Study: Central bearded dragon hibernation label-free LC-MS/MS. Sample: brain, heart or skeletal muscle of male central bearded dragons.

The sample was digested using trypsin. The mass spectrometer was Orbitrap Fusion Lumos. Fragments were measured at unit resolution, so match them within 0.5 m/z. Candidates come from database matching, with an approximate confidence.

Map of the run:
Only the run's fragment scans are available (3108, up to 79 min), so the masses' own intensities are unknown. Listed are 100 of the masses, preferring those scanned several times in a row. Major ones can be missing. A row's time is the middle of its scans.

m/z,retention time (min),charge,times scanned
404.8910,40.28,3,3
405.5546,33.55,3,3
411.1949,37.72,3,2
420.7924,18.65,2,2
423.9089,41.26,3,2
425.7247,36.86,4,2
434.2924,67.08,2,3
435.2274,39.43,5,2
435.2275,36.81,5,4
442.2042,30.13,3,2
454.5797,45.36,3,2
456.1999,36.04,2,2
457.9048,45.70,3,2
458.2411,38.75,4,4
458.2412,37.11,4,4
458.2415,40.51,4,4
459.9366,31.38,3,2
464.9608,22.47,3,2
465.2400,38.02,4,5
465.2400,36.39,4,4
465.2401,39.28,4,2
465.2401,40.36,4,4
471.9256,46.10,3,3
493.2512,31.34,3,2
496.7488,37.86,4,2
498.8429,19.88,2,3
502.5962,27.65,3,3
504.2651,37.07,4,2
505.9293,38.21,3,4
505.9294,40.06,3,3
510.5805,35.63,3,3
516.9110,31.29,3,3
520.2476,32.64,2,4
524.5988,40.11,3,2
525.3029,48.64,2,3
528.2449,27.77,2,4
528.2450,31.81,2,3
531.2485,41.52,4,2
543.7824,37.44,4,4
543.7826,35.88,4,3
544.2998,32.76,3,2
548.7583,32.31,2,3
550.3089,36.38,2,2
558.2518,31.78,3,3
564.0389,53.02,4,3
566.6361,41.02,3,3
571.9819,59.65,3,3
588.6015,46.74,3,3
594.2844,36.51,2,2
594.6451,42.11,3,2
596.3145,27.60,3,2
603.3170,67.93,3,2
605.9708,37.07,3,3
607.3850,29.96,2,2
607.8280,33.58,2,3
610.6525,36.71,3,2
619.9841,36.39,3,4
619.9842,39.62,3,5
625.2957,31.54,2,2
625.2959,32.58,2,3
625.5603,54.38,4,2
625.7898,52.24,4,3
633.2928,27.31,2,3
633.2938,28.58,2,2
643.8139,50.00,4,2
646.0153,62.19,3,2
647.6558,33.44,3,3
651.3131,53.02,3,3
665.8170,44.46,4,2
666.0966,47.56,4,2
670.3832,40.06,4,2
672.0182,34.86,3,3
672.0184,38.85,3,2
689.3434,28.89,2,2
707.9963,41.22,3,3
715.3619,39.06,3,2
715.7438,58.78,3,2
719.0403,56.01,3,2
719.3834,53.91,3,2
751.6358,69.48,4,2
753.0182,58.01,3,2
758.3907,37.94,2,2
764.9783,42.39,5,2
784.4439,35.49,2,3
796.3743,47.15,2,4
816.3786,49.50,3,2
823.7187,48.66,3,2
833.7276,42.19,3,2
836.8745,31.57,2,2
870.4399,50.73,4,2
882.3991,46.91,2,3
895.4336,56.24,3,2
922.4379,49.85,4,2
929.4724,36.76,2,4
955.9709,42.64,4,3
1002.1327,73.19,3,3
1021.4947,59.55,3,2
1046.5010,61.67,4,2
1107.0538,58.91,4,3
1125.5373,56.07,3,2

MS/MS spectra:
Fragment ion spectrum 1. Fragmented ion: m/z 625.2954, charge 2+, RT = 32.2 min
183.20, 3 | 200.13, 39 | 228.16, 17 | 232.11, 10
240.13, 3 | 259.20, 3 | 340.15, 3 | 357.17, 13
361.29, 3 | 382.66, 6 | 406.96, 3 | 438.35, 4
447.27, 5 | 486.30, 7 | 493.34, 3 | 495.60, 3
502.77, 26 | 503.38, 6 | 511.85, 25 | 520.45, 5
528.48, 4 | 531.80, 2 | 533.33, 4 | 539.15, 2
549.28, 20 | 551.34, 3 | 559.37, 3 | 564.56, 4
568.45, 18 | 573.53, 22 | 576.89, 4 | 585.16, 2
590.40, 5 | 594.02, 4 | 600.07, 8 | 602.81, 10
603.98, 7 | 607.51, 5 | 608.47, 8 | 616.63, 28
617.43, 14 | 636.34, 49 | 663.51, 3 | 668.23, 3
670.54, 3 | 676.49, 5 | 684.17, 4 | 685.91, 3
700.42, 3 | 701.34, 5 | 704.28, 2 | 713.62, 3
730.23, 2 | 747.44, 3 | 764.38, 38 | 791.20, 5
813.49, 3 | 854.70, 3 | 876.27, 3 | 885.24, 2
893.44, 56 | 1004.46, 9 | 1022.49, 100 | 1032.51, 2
Ion assignments:
mz,ion
200.13,a2+
228.16,b2+
232.11,y2+
340.15,b3-NH3+
357.17,b3+
361.29,y3+
447.27,y8++
486.30,b4+
502.77,y9-H2O++
511.85,y9++
549.28,y5+
568.45,y10++
616.63,precursor-H2O++
636.34,y6+
701.34,b6+
747.44,y7-NH3+
764.38,y7+
893.44,y8+
1004.46,y9-H2O+
1022.49,y9+
Candidate: NIEEKSGMEGR [near certain, 99%]
From: Troponin I, fast skeletal muscle (TNNI2, A0ABM5F8N1)

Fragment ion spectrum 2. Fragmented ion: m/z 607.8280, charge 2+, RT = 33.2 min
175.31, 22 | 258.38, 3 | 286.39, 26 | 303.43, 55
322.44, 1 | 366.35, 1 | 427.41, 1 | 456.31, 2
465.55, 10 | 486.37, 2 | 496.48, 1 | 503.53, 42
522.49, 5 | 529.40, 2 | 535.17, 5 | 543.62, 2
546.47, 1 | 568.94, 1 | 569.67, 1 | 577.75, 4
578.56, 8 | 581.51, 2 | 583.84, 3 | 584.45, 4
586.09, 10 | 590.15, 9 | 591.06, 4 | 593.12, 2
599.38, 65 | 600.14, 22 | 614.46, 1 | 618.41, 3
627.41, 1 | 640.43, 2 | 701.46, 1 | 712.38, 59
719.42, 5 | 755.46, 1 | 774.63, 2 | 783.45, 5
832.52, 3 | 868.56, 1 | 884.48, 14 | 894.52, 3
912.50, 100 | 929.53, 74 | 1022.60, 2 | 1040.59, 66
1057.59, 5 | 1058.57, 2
Ion assignments:
mz,ion
175.31,y1+
286.39,b2+ or y2-NH3+
303.43,y2+
456.31,y8-H2O++
465.55,y8++
503.53,y4+
618.41,y5+
712.38,b6+
719.42,y6+
783.45,b7+
832.52,y7+
884.48,a8+
894.52,b8-H2O+
912.50,b8+
929.53,y8+
1022.60,b9-H2O+
1040.59,b9+
Candidate: [+42.0106]-SRPLTDAEKR [near certain, 99%]
From: Alpha-1,4 glucan phosphorylase (PYGM, A0A6J0UG01)

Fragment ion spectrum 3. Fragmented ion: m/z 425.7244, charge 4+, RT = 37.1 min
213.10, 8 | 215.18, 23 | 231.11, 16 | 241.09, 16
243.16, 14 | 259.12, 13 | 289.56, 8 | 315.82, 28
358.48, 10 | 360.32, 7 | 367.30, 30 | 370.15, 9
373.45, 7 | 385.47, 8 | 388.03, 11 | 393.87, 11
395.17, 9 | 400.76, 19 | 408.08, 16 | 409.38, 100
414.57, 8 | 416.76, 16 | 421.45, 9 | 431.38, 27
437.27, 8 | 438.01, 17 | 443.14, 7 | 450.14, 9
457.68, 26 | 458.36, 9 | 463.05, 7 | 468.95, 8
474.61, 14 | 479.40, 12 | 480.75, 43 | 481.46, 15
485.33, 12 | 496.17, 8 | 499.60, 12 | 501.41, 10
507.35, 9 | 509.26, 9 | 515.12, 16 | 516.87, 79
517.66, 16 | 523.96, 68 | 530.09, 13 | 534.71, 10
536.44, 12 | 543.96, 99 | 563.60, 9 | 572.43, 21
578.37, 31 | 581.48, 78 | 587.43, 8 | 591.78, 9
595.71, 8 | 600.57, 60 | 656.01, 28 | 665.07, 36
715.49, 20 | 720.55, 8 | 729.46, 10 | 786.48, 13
Ion assignments:
mz,ion
215.18,a2+
243.16,b2+
360.32,y3+
393.87,y7++ or b7++
421.45,precursor-H2O++++
431.38,y4+
501.41,b4+
543.96,y10++
578.37,y5+
600.57,y11++
665.07,y12++
715.49,y6+
729.46,y13++
786.48,y7+ or b7+
Candidate: IEEELGDKAHFAGRK [near certain, 99%]
From: Beta-enolase (ENO3, A0ABM5EJR9)

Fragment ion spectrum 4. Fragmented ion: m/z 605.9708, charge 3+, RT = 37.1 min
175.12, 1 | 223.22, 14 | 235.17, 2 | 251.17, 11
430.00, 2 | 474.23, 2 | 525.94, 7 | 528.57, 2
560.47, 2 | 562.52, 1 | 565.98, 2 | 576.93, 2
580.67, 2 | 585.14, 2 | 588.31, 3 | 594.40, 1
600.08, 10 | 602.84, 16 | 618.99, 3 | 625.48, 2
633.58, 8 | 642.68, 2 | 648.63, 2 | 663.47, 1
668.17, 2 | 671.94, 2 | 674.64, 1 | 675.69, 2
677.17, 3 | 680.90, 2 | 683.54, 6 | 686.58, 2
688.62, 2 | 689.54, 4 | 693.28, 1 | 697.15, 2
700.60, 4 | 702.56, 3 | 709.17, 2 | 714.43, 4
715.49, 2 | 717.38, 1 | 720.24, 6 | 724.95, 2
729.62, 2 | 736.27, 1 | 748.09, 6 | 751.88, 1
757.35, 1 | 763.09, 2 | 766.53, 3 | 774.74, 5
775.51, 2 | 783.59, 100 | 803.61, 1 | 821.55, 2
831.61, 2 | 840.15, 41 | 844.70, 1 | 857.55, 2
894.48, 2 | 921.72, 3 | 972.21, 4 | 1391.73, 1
Ion assignments:
mz,ion
223.22,a2+
251.17,b2+
600.08,precursor-H2O+++
618.99,y10++
671.94,b11++
683.54,y11++
748.09,y12++
783.59,y13++
840.15,y14++
894.48,y7+
Candidate: HIAEEADRKYEEVAR [near certain, 99%]
From: Tropomyosin beta chain isoform X4 (TPM2, A0ABM5FUX8)

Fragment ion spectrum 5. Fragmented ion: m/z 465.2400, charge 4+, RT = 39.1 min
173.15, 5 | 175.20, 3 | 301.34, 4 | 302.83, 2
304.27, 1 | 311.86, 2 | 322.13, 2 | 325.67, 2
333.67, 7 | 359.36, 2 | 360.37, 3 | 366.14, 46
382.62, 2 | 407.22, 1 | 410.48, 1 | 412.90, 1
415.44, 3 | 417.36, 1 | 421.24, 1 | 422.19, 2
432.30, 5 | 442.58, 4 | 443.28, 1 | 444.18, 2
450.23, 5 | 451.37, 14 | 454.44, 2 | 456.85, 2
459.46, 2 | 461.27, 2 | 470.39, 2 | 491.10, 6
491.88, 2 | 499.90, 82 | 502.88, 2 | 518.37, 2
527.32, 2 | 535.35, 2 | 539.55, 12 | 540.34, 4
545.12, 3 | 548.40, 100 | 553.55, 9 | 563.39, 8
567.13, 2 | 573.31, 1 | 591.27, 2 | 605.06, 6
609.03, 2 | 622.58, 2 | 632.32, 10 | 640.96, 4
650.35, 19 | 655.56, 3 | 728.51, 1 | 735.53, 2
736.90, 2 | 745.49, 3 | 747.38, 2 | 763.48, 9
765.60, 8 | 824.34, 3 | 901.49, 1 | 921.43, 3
Ion assignments:
mz,ion
173.15,a2+
175.20,y1+
301.34,a3+
366.14,y9+++
451.37,y7++
499.90,y8++
548.40,y9++
553.55,y14+++
605.06,y10++
632.32,b6-H2O+
650.35,b6+
655.56,y11++
736.90,y12++
745.49,b7-H2O+
747.38,y6-NH3+
763.48,b7+
765.60,y13++
Candidate: SIKGYTLPPHC[+57.0215]SRGER [near certain, 99%]
From: Creatine kinase M-type (CKM, A0A6J0T6F6)

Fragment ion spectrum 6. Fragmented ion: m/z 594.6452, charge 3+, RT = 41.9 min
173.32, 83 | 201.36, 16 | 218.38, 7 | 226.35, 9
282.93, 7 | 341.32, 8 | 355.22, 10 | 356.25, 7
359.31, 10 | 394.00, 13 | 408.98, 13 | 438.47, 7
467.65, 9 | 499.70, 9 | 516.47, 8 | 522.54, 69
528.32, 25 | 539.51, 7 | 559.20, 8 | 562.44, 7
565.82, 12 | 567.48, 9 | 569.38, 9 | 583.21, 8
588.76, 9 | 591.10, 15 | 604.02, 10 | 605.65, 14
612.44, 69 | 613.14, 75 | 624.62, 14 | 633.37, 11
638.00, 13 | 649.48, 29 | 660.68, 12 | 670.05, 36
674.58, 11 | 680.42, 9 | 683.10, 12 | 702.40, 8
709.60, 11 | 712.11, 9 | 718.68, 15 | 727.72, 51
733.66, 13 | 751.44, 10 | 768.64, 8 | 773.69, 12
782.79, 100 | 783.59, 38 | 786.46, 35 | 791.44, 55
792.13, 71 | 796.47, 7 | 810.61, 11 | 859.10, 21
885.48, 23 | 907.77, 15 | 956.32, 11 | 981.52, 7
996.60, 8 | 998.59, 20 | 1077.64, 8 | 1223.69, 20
Ion assignments:
mz,ion
173.32,a2+
218.38,y2+
394.00,y7++
499.70,y9++
522.54,b14+++
528.32,y14+++
559.20,b5+
562.44,y5+
565.82,y15+++
567.48,b10++
588.76,precursor-H2O+++
612.44,y11++
649.48,y6+
670.05,y12++
727.72,y13++
733.66,b13++
782.79,b14++
786.46,y7+
791.44,y14++
885.48,y8+
981.52,y9-NH3+
996.60,b9+
998.59,y9+
1223.69,y11+
Candidate: SLQDDPKLVHSMNVAK [toss-up, 50%]; SIQDDPKLVHSMNVAK [toss-up, 50%]
From: Nebulin isoform X1 (NEB, A0ABM5F1Q5)

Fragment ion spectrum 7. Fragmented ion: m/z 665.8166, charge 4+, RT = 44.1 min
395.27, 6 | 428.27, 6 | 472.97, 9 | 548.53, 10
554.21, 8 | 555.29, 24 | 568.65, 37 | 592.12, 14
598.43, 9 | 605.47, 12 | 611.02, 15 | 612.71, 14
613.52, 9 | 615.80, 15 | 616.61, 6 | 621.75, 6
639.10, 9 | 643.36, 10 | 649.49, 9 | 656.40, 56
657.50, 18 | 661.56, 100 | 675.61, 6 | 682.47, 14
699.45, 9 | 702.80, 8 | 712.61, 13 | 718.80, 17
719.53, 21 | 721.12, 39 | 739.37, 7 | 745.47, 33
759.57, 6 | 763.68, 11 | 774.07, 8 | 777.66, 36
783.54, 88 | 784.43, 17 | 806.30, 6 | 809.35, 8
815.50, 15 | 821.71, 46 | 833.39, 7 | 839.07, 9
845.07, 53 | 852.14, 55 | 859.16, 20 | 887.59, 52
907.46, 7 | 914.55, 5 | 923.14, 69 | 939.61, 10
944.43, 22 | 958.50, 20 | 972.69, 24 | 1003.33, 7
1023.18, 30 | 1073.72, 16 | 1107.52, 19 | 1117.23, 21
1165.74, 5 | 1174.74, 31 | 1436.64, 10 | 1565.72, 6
Ion assignments:
mz,ion
395.27,y3+
428.27,b4+
472.97,y7++
548.53,b11++
554.21,y8++
555.29,y4+
568.65,y13+++
592.12,y14+++
598.43,b6-H2O+
611.02,y9++
612.71,b12++
615.80,y15+++
656.40,y5+ or b13++
661.56,precursor-H2O++++
675.61,y10++
682.47,y17+++
699.45,b7-H2O+
702.80,b19+++
718.80,y11++
721.12,b14++
745.47,y19+++
777.66,b15++
783.54,y12++
784.43,y6+
845.07,y22+++
852.14,y13++
859.16,b16++
887.59,y14++ or b9+
923.14,y15++
944.43,y7+
958.50,b10+
972.69,y16++
1003.33,b18++
1023.18,y17++
1073.72,y18++
1107.52,y8+
1117.23,y19++
1165.74,y20-H2O++
1174.74,y20++
1436.64,y11+
1565.72,y12+
Candidate: KALDSTTVAAHESEIYC[+57.0215]KTC[+57.0215]YGR [near certain, 99%]
From: Cysteine and glycine-rich protein 3 (CSRP3, A0A6J0SQ70)

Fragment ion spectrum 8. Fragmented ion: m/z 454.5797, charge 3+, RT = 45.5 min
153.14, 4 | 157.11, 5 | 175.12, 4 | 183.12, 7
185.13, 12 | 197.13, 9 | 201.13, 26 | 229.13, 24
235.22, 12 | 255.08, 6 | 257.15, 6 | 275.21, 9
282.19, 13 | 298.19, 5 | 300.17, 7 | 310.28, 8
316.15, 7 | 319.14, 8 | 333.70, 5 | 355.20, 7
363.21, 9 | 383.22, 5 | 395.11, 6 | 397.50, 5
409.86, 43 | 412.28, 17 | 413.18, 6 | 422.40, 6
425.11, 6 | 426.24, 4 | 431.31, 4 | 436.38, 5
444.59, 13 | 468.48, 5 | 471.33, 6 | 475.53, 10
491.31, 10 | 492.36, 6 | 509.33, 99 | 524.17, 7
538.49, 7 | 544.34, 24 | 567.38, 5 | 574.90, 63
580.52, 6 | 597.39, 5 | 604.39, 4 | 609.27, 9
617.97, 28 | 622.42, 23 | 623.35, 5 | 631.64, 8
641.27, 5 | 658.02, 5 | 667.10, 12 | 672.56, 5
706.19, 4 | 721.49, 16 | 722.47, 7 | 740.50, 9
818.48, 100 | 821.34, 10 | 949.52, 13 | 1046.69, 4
Ion assignments:
mz,ion
201.13,a2+
229.13,b2+
275.21,y2+
298.19,b3-H2O+
316.15,b3+
409.86,y7++
412.28,y3+
475.53,y8++
491.31,y4-H2O+
509.33,y4+
544.34,b5+ or b10++
567.38,y10++
604.39,y5-H2O+
622.42,y5+
641.27,b6+
721.49,y6+
740.50,b7+
818.48,y7+
949.52,y8+
1046.69,y9+
Candidate: IDSPMPVIPHQK [near certain, 99%]
From: LIM domain-binding protein 3 isoform X1 (LDB3, A0A6J0ULN4)

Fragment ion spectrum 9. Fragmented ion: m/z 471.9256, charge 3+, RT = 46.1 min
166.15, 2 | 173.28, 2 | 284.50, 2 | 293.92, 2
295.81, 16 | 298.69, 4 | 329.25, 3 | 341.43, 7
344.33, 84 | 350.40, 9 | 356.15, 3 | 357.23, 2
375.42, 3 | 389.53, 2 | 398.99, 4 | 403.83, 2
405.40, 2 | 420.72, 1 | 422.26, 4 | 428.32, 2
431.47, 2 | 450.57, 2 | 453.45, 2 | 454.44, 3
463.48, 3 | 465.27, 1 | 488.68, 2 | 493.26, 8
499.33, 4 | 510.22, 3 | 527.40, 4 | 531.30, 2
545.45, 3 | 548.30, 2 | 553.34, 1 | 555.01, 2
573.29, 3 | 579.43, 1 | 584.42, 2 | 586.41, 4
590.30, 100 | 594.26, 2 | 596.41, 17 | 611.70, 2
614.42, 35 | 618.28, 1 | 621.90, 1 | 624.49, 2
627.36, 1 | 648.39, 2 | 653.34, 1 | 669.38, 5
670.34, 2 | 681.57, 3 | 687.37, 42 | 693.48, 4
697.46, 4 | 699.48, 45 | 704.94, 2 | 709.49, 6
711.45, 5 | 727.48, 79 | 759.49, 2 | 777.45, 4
Ion assignments:
mz,ion
295.81,y5++
329.25,a3+
344.33,y6++
422.26,y3+
493.26,y4+
527.40,b5+
573.29,y5-NH3+
590.30,y5+
596.41,b6-H2O+
614.42,b6+
669.38,y6-H2O+
670.34,y6-H2O+ isotope
687.37,y6+
709.49,b7-H2O+
727.48,b7+
Candidate: SIRGLSLPPAC[+57.0215]SR [near certain, 99%]
From: Creatine kinase S-type, mitochondrial (CKMT2, A0A6J0TID5)

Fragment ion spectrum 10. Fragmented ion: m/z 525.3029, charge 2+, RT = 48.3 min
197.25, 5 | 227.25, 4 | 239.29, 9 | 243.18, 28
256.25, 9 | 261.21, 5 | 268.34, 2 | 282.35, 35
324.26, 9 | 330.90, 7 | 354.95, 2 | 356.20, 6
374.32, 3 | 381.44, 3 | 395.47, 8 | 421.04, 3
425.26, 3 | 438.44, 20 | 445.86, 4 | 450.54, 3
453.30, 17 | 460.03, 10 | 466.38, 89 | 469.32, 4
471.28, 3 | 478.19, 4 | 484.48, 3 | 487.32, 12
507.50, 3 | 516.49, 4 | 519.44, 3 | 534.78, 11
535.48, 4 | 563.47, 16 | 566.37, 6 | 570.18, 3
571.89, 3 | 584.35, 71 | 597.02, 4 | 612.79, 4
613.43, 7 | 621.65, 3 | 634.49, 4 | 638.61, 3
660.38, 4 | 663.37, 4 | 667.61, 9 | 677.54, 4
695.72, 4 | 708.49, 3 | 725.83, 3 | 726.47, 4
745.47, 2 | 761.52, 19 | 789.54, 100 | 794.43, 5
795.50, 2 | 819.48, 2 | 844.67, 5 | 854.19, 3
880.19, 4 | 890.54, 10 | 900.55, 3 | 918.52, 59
Ion assignments:
mz,ion
239.29,b2-NH3+
243.18,y2-H2O+
256.25,b2+
261.21,y2+
282.35,b5++
438.44,a4+
460.03,b8++
466.38,b4+
469.32,y4-H2O+
487.32,y4+
535.48,a5+
563.47,b5+
566.37,y5-H2O+
584.35,y5+
761.52,a7+
789.54,b7+
794.43,y7+
795.50,y7+ isotope
890.54,a8+
900.55,b8-H2O+
918.52,b8+
Candidate: VRPIPPEEL [near certain, 99%]
From: Myomesin-2 (MYOM2, A0A6J0SPQ0)

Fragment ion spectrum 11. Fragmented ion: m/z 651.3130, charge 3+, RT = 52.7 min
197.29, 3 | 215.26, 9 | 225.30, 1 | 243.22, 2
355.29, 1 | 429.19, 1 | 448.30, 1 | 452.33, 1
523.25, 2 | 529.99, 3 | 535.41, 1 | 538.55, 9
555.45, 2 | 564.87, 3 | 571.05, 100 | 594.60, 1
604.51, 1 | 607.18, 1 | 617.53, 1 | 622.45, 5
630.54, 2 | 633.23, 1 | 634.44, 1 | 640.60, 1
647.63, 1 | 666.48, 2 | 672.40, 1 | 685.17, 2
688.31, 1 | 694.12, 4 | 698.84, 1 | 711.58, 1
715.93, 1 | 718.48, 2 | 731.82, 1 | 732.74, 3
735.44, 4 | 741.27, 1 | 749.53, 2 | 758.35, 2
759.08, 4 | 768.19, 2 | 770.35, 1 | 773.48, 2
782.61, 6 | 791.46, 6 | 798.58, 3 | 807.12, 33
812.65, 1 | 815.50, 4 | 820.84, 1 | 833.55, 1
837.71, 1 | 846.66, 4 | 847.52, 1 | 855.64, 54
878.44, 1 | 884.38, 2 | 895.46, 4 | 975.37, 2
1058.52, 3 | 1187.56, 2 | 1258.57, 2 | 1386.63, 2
Ion assignments:
mz,ion
215.26,a2+
243.22,b2+
529.99,y8++
538.55,y13+++
571.05,y14+++
622.45,y5+
694.12,y11++
735.44,y6+
749.53,y12-H2O++
758.35,y12++
807.12,y13++
855.64,y14++
895.46,y7+
1058.52,y8+
1187.56,y9+
1258.57,y10+
1386.63,y11+
Candidate: ELPPEQAEYC[+57.0215]ISRMTK [near certain, 99%]
From: Alpha-actinin-3 (ACTN3, A0A6J0V847)

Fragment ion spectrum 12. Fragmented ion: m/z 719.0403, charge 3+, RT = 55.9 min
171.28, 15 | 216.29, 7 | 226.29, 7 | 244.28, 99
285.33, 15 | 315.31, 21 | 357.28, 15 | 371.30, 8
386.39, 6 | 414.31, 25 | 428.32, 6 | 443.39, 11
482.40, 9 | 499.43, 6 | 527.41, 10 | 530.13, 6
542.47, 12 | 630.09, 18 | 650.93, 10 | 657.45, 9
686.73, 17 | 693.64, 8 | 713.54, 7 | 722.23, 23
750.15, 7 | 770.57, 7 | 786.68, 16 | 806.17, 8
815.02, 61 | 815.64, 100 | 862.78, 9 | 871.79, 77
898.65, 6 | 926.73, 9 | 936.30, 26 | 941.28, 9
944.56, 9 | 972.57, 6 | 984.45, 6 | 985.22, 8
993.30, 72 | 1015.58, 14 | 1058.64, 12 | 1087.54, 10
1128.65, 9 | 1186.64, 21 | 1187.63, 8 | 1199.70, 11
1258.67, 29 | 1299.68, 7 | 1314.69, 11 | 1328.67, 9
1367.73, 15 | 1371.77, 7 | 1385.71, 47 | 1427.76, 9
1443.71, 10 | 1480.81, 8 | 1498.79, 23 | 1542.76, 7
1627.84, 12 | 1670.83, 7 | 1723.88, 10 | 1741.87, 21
Ion assignments:
mz,ion
171.28,b2+
226.29,y2-H2O+
244.28,y2+
285.33,b3+
315.31,y3+
357.28,b7++
414.31,b4+
443.39,y4+
499.43,a5+
527.41,b5+
530.13,y9++
542.47,y5+
630.09,y11++
657.45,y6+
686.73,y12++
693.64,b13++
722.23,y13++
750.15,b14++
770.57,y7+
786.68,y14++
806.17,y15-H2O++
815.02,y15++
862.78,y16-H2O++
871.79,y16++
898.65,y8+
936.30,y17++
993.30,y18++
1058.64,y9+
1258.67,y11+
1367.73,b13-H2O+
1371.77,y12+
1385.71,b13+
1480.81,b14-H2O+
1498.79,b14+
1741.87,y16+
Candidate: AVNELGEAIAEC[+57.0215]KLDVKAPQ [near certain, 99%]
From: Myosin-binding protein C, fast-type isoform X1 (MYBPC2, A0A6J0UT60)

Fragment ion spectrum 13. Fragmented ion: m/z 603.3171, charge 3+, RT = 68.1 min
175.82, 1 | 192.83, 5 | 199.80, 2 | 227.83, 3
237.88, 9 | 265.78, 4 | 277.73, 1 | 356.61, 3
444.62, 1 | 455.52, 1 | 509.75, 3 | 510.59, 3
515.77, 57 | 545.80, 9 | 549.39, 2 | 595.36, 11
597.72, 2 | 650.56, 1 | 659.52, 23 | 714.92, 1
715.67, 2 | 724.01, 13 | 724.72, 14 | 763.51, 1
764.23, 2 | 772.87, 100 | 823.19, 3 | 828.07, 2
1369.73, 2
Ion assignments:
mz,ion
509.75,y9++
515.77,y14+++ or y4+
545.80,y10++
659.52,y12++
724.01,y13++
772.87,y14++
823.19,y15++
Candidate: YTPEEVAMATVTALRR [near certain, 99%]
From: Fructose-bisphosphate aldolase (ALDOA, A0A6J0U140)

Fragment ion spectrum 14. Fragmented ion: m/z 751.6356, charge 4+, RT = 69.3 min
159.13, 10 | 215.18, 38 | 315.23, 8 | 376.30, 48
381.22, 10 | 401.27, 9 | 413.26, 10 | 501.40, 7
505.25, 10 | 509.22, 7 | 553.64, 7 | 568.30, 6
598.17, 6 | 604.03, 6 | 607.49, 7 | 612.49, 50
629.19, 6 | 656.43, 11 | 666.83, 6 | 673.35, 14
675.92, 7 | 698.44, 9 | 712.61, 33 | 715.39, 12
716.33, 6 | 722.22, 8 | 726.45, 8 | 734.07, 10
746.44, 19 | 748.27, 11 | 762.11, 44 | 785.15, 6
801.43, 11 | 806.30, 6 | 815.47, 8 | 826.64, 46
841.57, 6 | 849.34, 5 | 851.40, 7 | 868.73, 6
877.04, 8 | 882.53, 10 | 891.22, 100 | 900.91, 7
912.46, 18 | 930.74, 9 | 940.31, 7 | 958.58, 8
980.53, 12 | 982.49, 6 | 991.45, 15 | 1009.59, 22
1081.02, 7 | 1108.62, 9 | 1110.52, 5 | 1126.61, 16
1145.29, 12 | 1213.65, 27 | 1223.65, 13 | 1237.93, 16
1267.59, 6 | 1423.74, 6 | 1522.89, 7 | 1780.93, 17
Ion assignments:
mz,ion
159.13,Imm-W
215.18,y2+
401.27,y3+
607.49,b9++
612.49,y10++
673.35,b5+
698.44,y5-NH3+
712.61,b11++
715.39,y5+
716.33,y5+ isotope
762.11,b12++
801.43,b6+
826.64,b13++
891.22,b14++
930.74,b15-H2O++ or b22+++
958.58,y7+
1081.02,b18++
1108.62,y9-H2O+
1126.61,y9+
1145.29,b19++
1213.65,b9+
1223.65,y10+
1237.93,b20++
1423.74,b11+
1522.89,b12+
1780.93,b14+
Candidate: KMVQWKPWEPLVEEPPADQWKWPV [near certain, 99%]
From: NADH dehydrogenase [ubiquinone] 1 alpha subcomplex subunit 5 (NDUFA5, A0A6J0UHS9)

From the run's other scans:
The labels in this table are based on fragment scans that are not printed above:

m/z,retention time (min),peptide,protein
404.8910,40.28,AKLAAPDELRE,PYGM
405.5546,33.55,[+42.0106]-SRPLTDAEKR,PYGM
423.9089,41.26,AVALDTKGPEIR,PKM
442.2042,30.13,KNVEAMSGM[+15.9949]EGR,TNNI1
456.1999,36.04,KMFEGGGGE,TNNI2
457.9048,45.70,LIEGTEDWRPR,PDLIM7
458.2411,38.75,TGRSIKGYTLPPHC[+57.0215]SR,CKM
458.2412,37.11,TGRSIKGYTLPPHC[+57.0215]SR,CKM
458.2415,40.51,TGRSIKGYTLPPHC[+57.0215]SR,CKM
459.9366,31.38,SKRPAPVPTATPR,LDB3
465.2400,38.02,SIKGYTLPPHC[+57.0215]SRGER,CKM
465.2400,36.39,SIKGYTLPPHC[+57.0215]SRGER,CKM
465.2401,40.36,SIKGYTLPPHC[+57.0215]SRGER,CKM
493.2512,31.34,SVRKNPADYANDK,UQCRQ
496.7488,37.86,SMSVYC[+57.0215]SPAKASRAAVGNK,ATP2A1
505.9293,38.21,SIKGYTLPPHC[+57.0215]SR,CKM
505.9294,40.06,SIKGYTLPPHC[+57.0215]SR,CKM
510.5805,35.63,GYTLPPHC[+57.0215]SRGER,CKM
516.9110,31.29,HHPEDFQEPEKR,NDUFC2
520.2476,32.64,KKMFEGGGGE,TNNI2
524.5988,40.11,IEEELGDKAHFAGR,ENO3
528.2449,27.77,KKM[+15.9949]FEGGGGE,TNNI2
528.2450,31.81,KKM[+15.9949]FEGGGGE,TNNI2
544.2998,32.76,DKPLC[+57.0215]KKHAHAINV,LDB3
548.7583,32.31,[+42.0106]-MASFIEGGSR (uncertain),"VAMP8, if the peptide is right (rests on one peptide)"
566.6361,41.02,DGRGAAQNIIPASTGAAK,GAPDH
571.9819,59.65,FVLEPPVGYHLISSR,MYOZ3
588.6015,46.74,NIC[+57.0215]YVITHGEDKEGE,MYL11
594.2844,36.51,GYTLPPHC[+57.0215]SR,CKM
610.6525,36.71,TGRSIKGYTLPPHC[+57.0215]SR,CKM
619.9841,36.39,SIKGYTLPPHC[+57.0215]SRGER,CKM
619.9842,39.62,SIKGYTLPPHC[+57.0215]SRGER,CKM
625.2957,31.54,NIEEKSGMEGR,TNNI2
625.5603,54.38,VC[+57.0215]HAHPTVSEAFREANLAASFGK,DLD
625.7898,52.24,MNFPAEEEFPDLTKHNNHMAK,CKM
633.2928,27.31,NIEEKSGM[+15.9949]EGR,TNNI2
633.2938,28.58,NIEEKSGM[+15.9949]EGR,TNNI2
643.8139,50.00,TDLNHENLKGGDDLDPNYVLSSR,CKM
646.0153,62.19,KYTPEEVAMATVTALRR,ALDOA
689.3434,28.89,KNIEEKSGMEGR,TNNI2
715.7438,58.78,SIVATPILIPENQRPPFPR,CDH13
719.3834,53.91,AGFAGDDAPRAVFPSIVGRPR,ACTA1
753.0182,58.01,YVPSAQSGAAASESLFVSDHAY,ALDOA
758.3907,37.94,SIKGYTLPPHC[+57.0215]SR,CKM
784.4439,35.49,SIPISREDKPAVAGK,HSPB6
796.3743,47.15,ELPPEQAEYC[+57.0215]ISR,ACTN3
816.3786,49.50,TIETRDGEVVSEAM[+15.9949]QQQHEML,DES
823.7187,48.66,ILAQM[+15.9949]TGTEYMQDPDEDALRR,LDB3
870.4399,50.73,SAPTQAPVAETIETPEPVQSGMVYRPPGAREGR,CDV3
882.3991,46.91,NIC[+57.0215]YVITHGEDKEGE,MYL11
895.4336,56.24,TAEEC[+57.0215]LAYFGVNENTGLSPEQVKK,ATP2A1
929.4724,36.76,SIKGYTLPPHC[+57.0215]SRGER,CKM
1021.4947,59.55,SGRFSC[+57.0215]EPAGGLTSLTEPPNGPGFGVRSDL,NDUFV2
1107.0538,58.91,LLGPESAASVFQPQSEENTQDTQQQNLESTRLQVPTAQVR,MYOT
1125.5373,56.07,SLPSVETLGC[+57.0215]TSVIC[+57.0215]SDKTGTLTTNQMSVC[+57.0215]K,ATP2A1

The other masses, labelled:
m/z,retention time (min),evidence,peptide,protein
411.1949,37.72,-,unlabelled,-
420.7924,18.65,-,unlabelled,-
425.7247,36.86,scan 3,IEEELGDKAHFAGRK,ENO3
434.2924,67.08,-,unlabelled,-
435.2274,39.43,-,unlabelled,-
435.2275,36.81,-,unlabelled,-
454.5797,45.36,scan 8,IDSPMPVIPHQK,LDB3
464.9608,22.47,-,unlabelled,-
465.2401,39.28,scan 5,SIKGYTLPPHC[+57.0215]SRGER,CKM
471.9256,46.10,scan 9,SIRGLSLPPAC[+57.0215]SR,CKMT2
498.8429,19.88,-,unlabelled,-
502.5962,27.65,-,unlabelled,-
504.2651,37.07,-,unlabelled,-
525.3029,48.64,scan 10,VRPIPPEEL,MYOM2
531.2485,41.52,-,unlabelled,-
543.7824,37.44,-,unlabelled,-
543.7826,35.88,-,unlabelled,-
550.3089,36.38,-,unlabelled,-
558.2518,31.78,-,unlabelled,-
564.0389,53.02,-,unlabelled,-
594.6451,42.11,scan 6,SLQDDPKLVHSMNVAK (I or L uncertain),NEB
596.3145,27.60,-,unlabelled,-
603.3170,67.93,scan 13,YTPEEVAMATVTALRR,ALDOA
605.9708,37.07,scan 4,HIAEEADRKYEEVAR,TPM2
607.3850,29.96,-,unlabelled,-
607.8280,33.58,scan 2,[+42.0106]-SRPLTDAEKR,PYGM
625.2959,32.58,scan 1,NIEEKSGMEGR,TNNI2
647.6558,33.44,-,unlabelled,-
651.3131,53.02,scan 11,ELPPEQAEYC[+57.0215]ISRMTK,ACTN3
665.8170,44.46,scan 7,KALDSTTVAAHESEIYC[+57.0215]KTC[+57.0215]YGR,CSRP3
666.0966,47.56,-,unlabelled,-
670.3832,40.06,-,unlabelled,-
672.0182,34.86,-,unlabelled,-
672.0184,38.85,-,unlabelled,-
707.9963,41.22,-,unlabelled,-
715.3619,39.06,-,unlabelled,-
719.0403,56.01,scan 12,AVNELGEAIAEC[+57.0215]KLDVKAPQ,MYBPC2
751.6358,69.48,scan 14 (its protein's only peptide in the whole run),KMVQWKPWEPLVEEPPADQWKWPV,NDUFA5 (rests on one peptide)
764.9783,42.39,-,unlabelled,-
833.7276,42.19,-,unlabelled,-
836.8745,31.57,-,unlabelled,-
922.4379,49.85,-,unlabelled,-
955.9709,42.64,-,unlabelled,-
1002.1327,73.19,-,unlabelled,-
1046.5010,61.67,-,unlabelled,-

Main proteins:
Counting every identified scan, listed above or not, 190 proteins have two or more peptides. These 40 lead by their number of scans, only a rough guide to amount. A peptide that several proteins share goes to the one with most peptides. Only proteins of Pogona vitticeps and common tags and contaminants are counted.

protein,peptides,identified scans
"Creatine kinase M-type (CKM, A0A6J0T6F6)",37,150
"Calcium-transporting ATPase (ATP2A1, A0ABM5GSL3)",41,73
"Titin (TTN, A0ABM5EUM0)",50,63
"Troponin I, fast skeletal muscle (TNNI2, A0ABM5F8N1)",17,62
"Actin, alpha skeletal muscle (ACTA1, A0A6J0T852)",27,59
"Beta-enolase (ENO3, A0ABM5EJR9)",30,55
"Myosin-4-like (LOC110075078, A0A6J0SZ37)",34,46
"Fructose-bisphosphate aldolase (ALDOA, A0A6J0U140)",23,45
"Tropomyosin beta chain isoform X4 (TPM2, A0ABM5FUX8)",24,41
"LIM domain-binding protein 3 isoform X1 (LDB3, A0A6J0ULN4)",22,35
"Tropomyosin alpha-1 chain isoform X22 (TPM1, A0ABM5EYB5)",18,35
"Pyruvate kinase (PKM, A0ABM5EXZ5)",21,30
"Myomesin-2 (MYOM2, A0A6J0SPQ0)",18,28
"Alpha-actinin-3 (ACTN3, A0A6J0V847)",17,26
"Glyceraldehyde-3-phosphate dehydrogenase (GAPDH, A0A6J0UNX2)",18,25
"Cysteine and glycine-rich protein 3 (CSRP3, A0A6J0SQ70)",17,24
"Alpha-1,4 glucan phosphorylase (PYGM, A0A6J0UG01)",14,23
"PDZ and LIM domain protein 3 (PDLIM3, A0A6J0UD35)",14,23
"Phosphoglycerate kinase (PGK1, A0A6J0SUG5)",14,22
"Synaptopodin-2 isoform X1 (SYNPO2, A0A6J0SQE1)",16,21
"Four and a half LIM domains protein 1 (FHL1, A0A6J0V5X6)",15,21
"Myomesin-1 isoform X1 (MYOM1, A0ABM5GB75)",17,20
"Nebulin isoform X1 (NEB, A0ABM5F1Q5)",15,20
"Myosin-binding protein C, fast-type isoform X1 (MYBPC2, A0A6J0UT60)",15,20
"Troponin T, fast skeletal muscle (TNNT3, A0ABM5FL80)",13,18
"Myosin-binding protein C, slow-type isoform X1 (MYBPC1, A0A6J0U5T7)",13,17
"CCHC-type zinc finger nucleic acid binding protein (CNBP, A0A6J0UBS2)",11,16
"Musculoskeletal embryonic nuclear protein 1 (LOC110080623, A0A6J0U215)",10,14
"Desmin (DES, A0A6J0THG0)",8,14
"Myosin regulatory light chain 11 (MYL11, A0A6J0V8L8)",7,14
"Troponin I, slow skeletal muscle (TNNI1, A0ABM5G6G3)",7,14
"Adenylate kinase isoenzyme 1 (AK1, A0A6J0TPN0)",10,12
"Cytochrome b-c1 complex subunit 6 (UQCRH, A0ABM5G7Q4)",9,12
"Myozenin-3 (MYOZ3, A0A6J0UYA4)",8,12
"ATP synthase subunit alpha (ATP5F1A, A0ABM5FUJ3)",10,11
"Neuroblast differentiation-associated protein AHNAK (AHNAK, A0ABM5F573)",9,11
"Filamin-C isoform X1 (FLNC, A0ABM5GLI9)",8,11
"Histone H1.0 (H1-0, A0A6J0T411)",8,11
"Tripartite motif-containing protein 72 (TRIM72, A0A6J0UQD9)",8,10
"Myozenin-1 isoform X1 (MYOZ1, A0A6J0TEF1)",7,10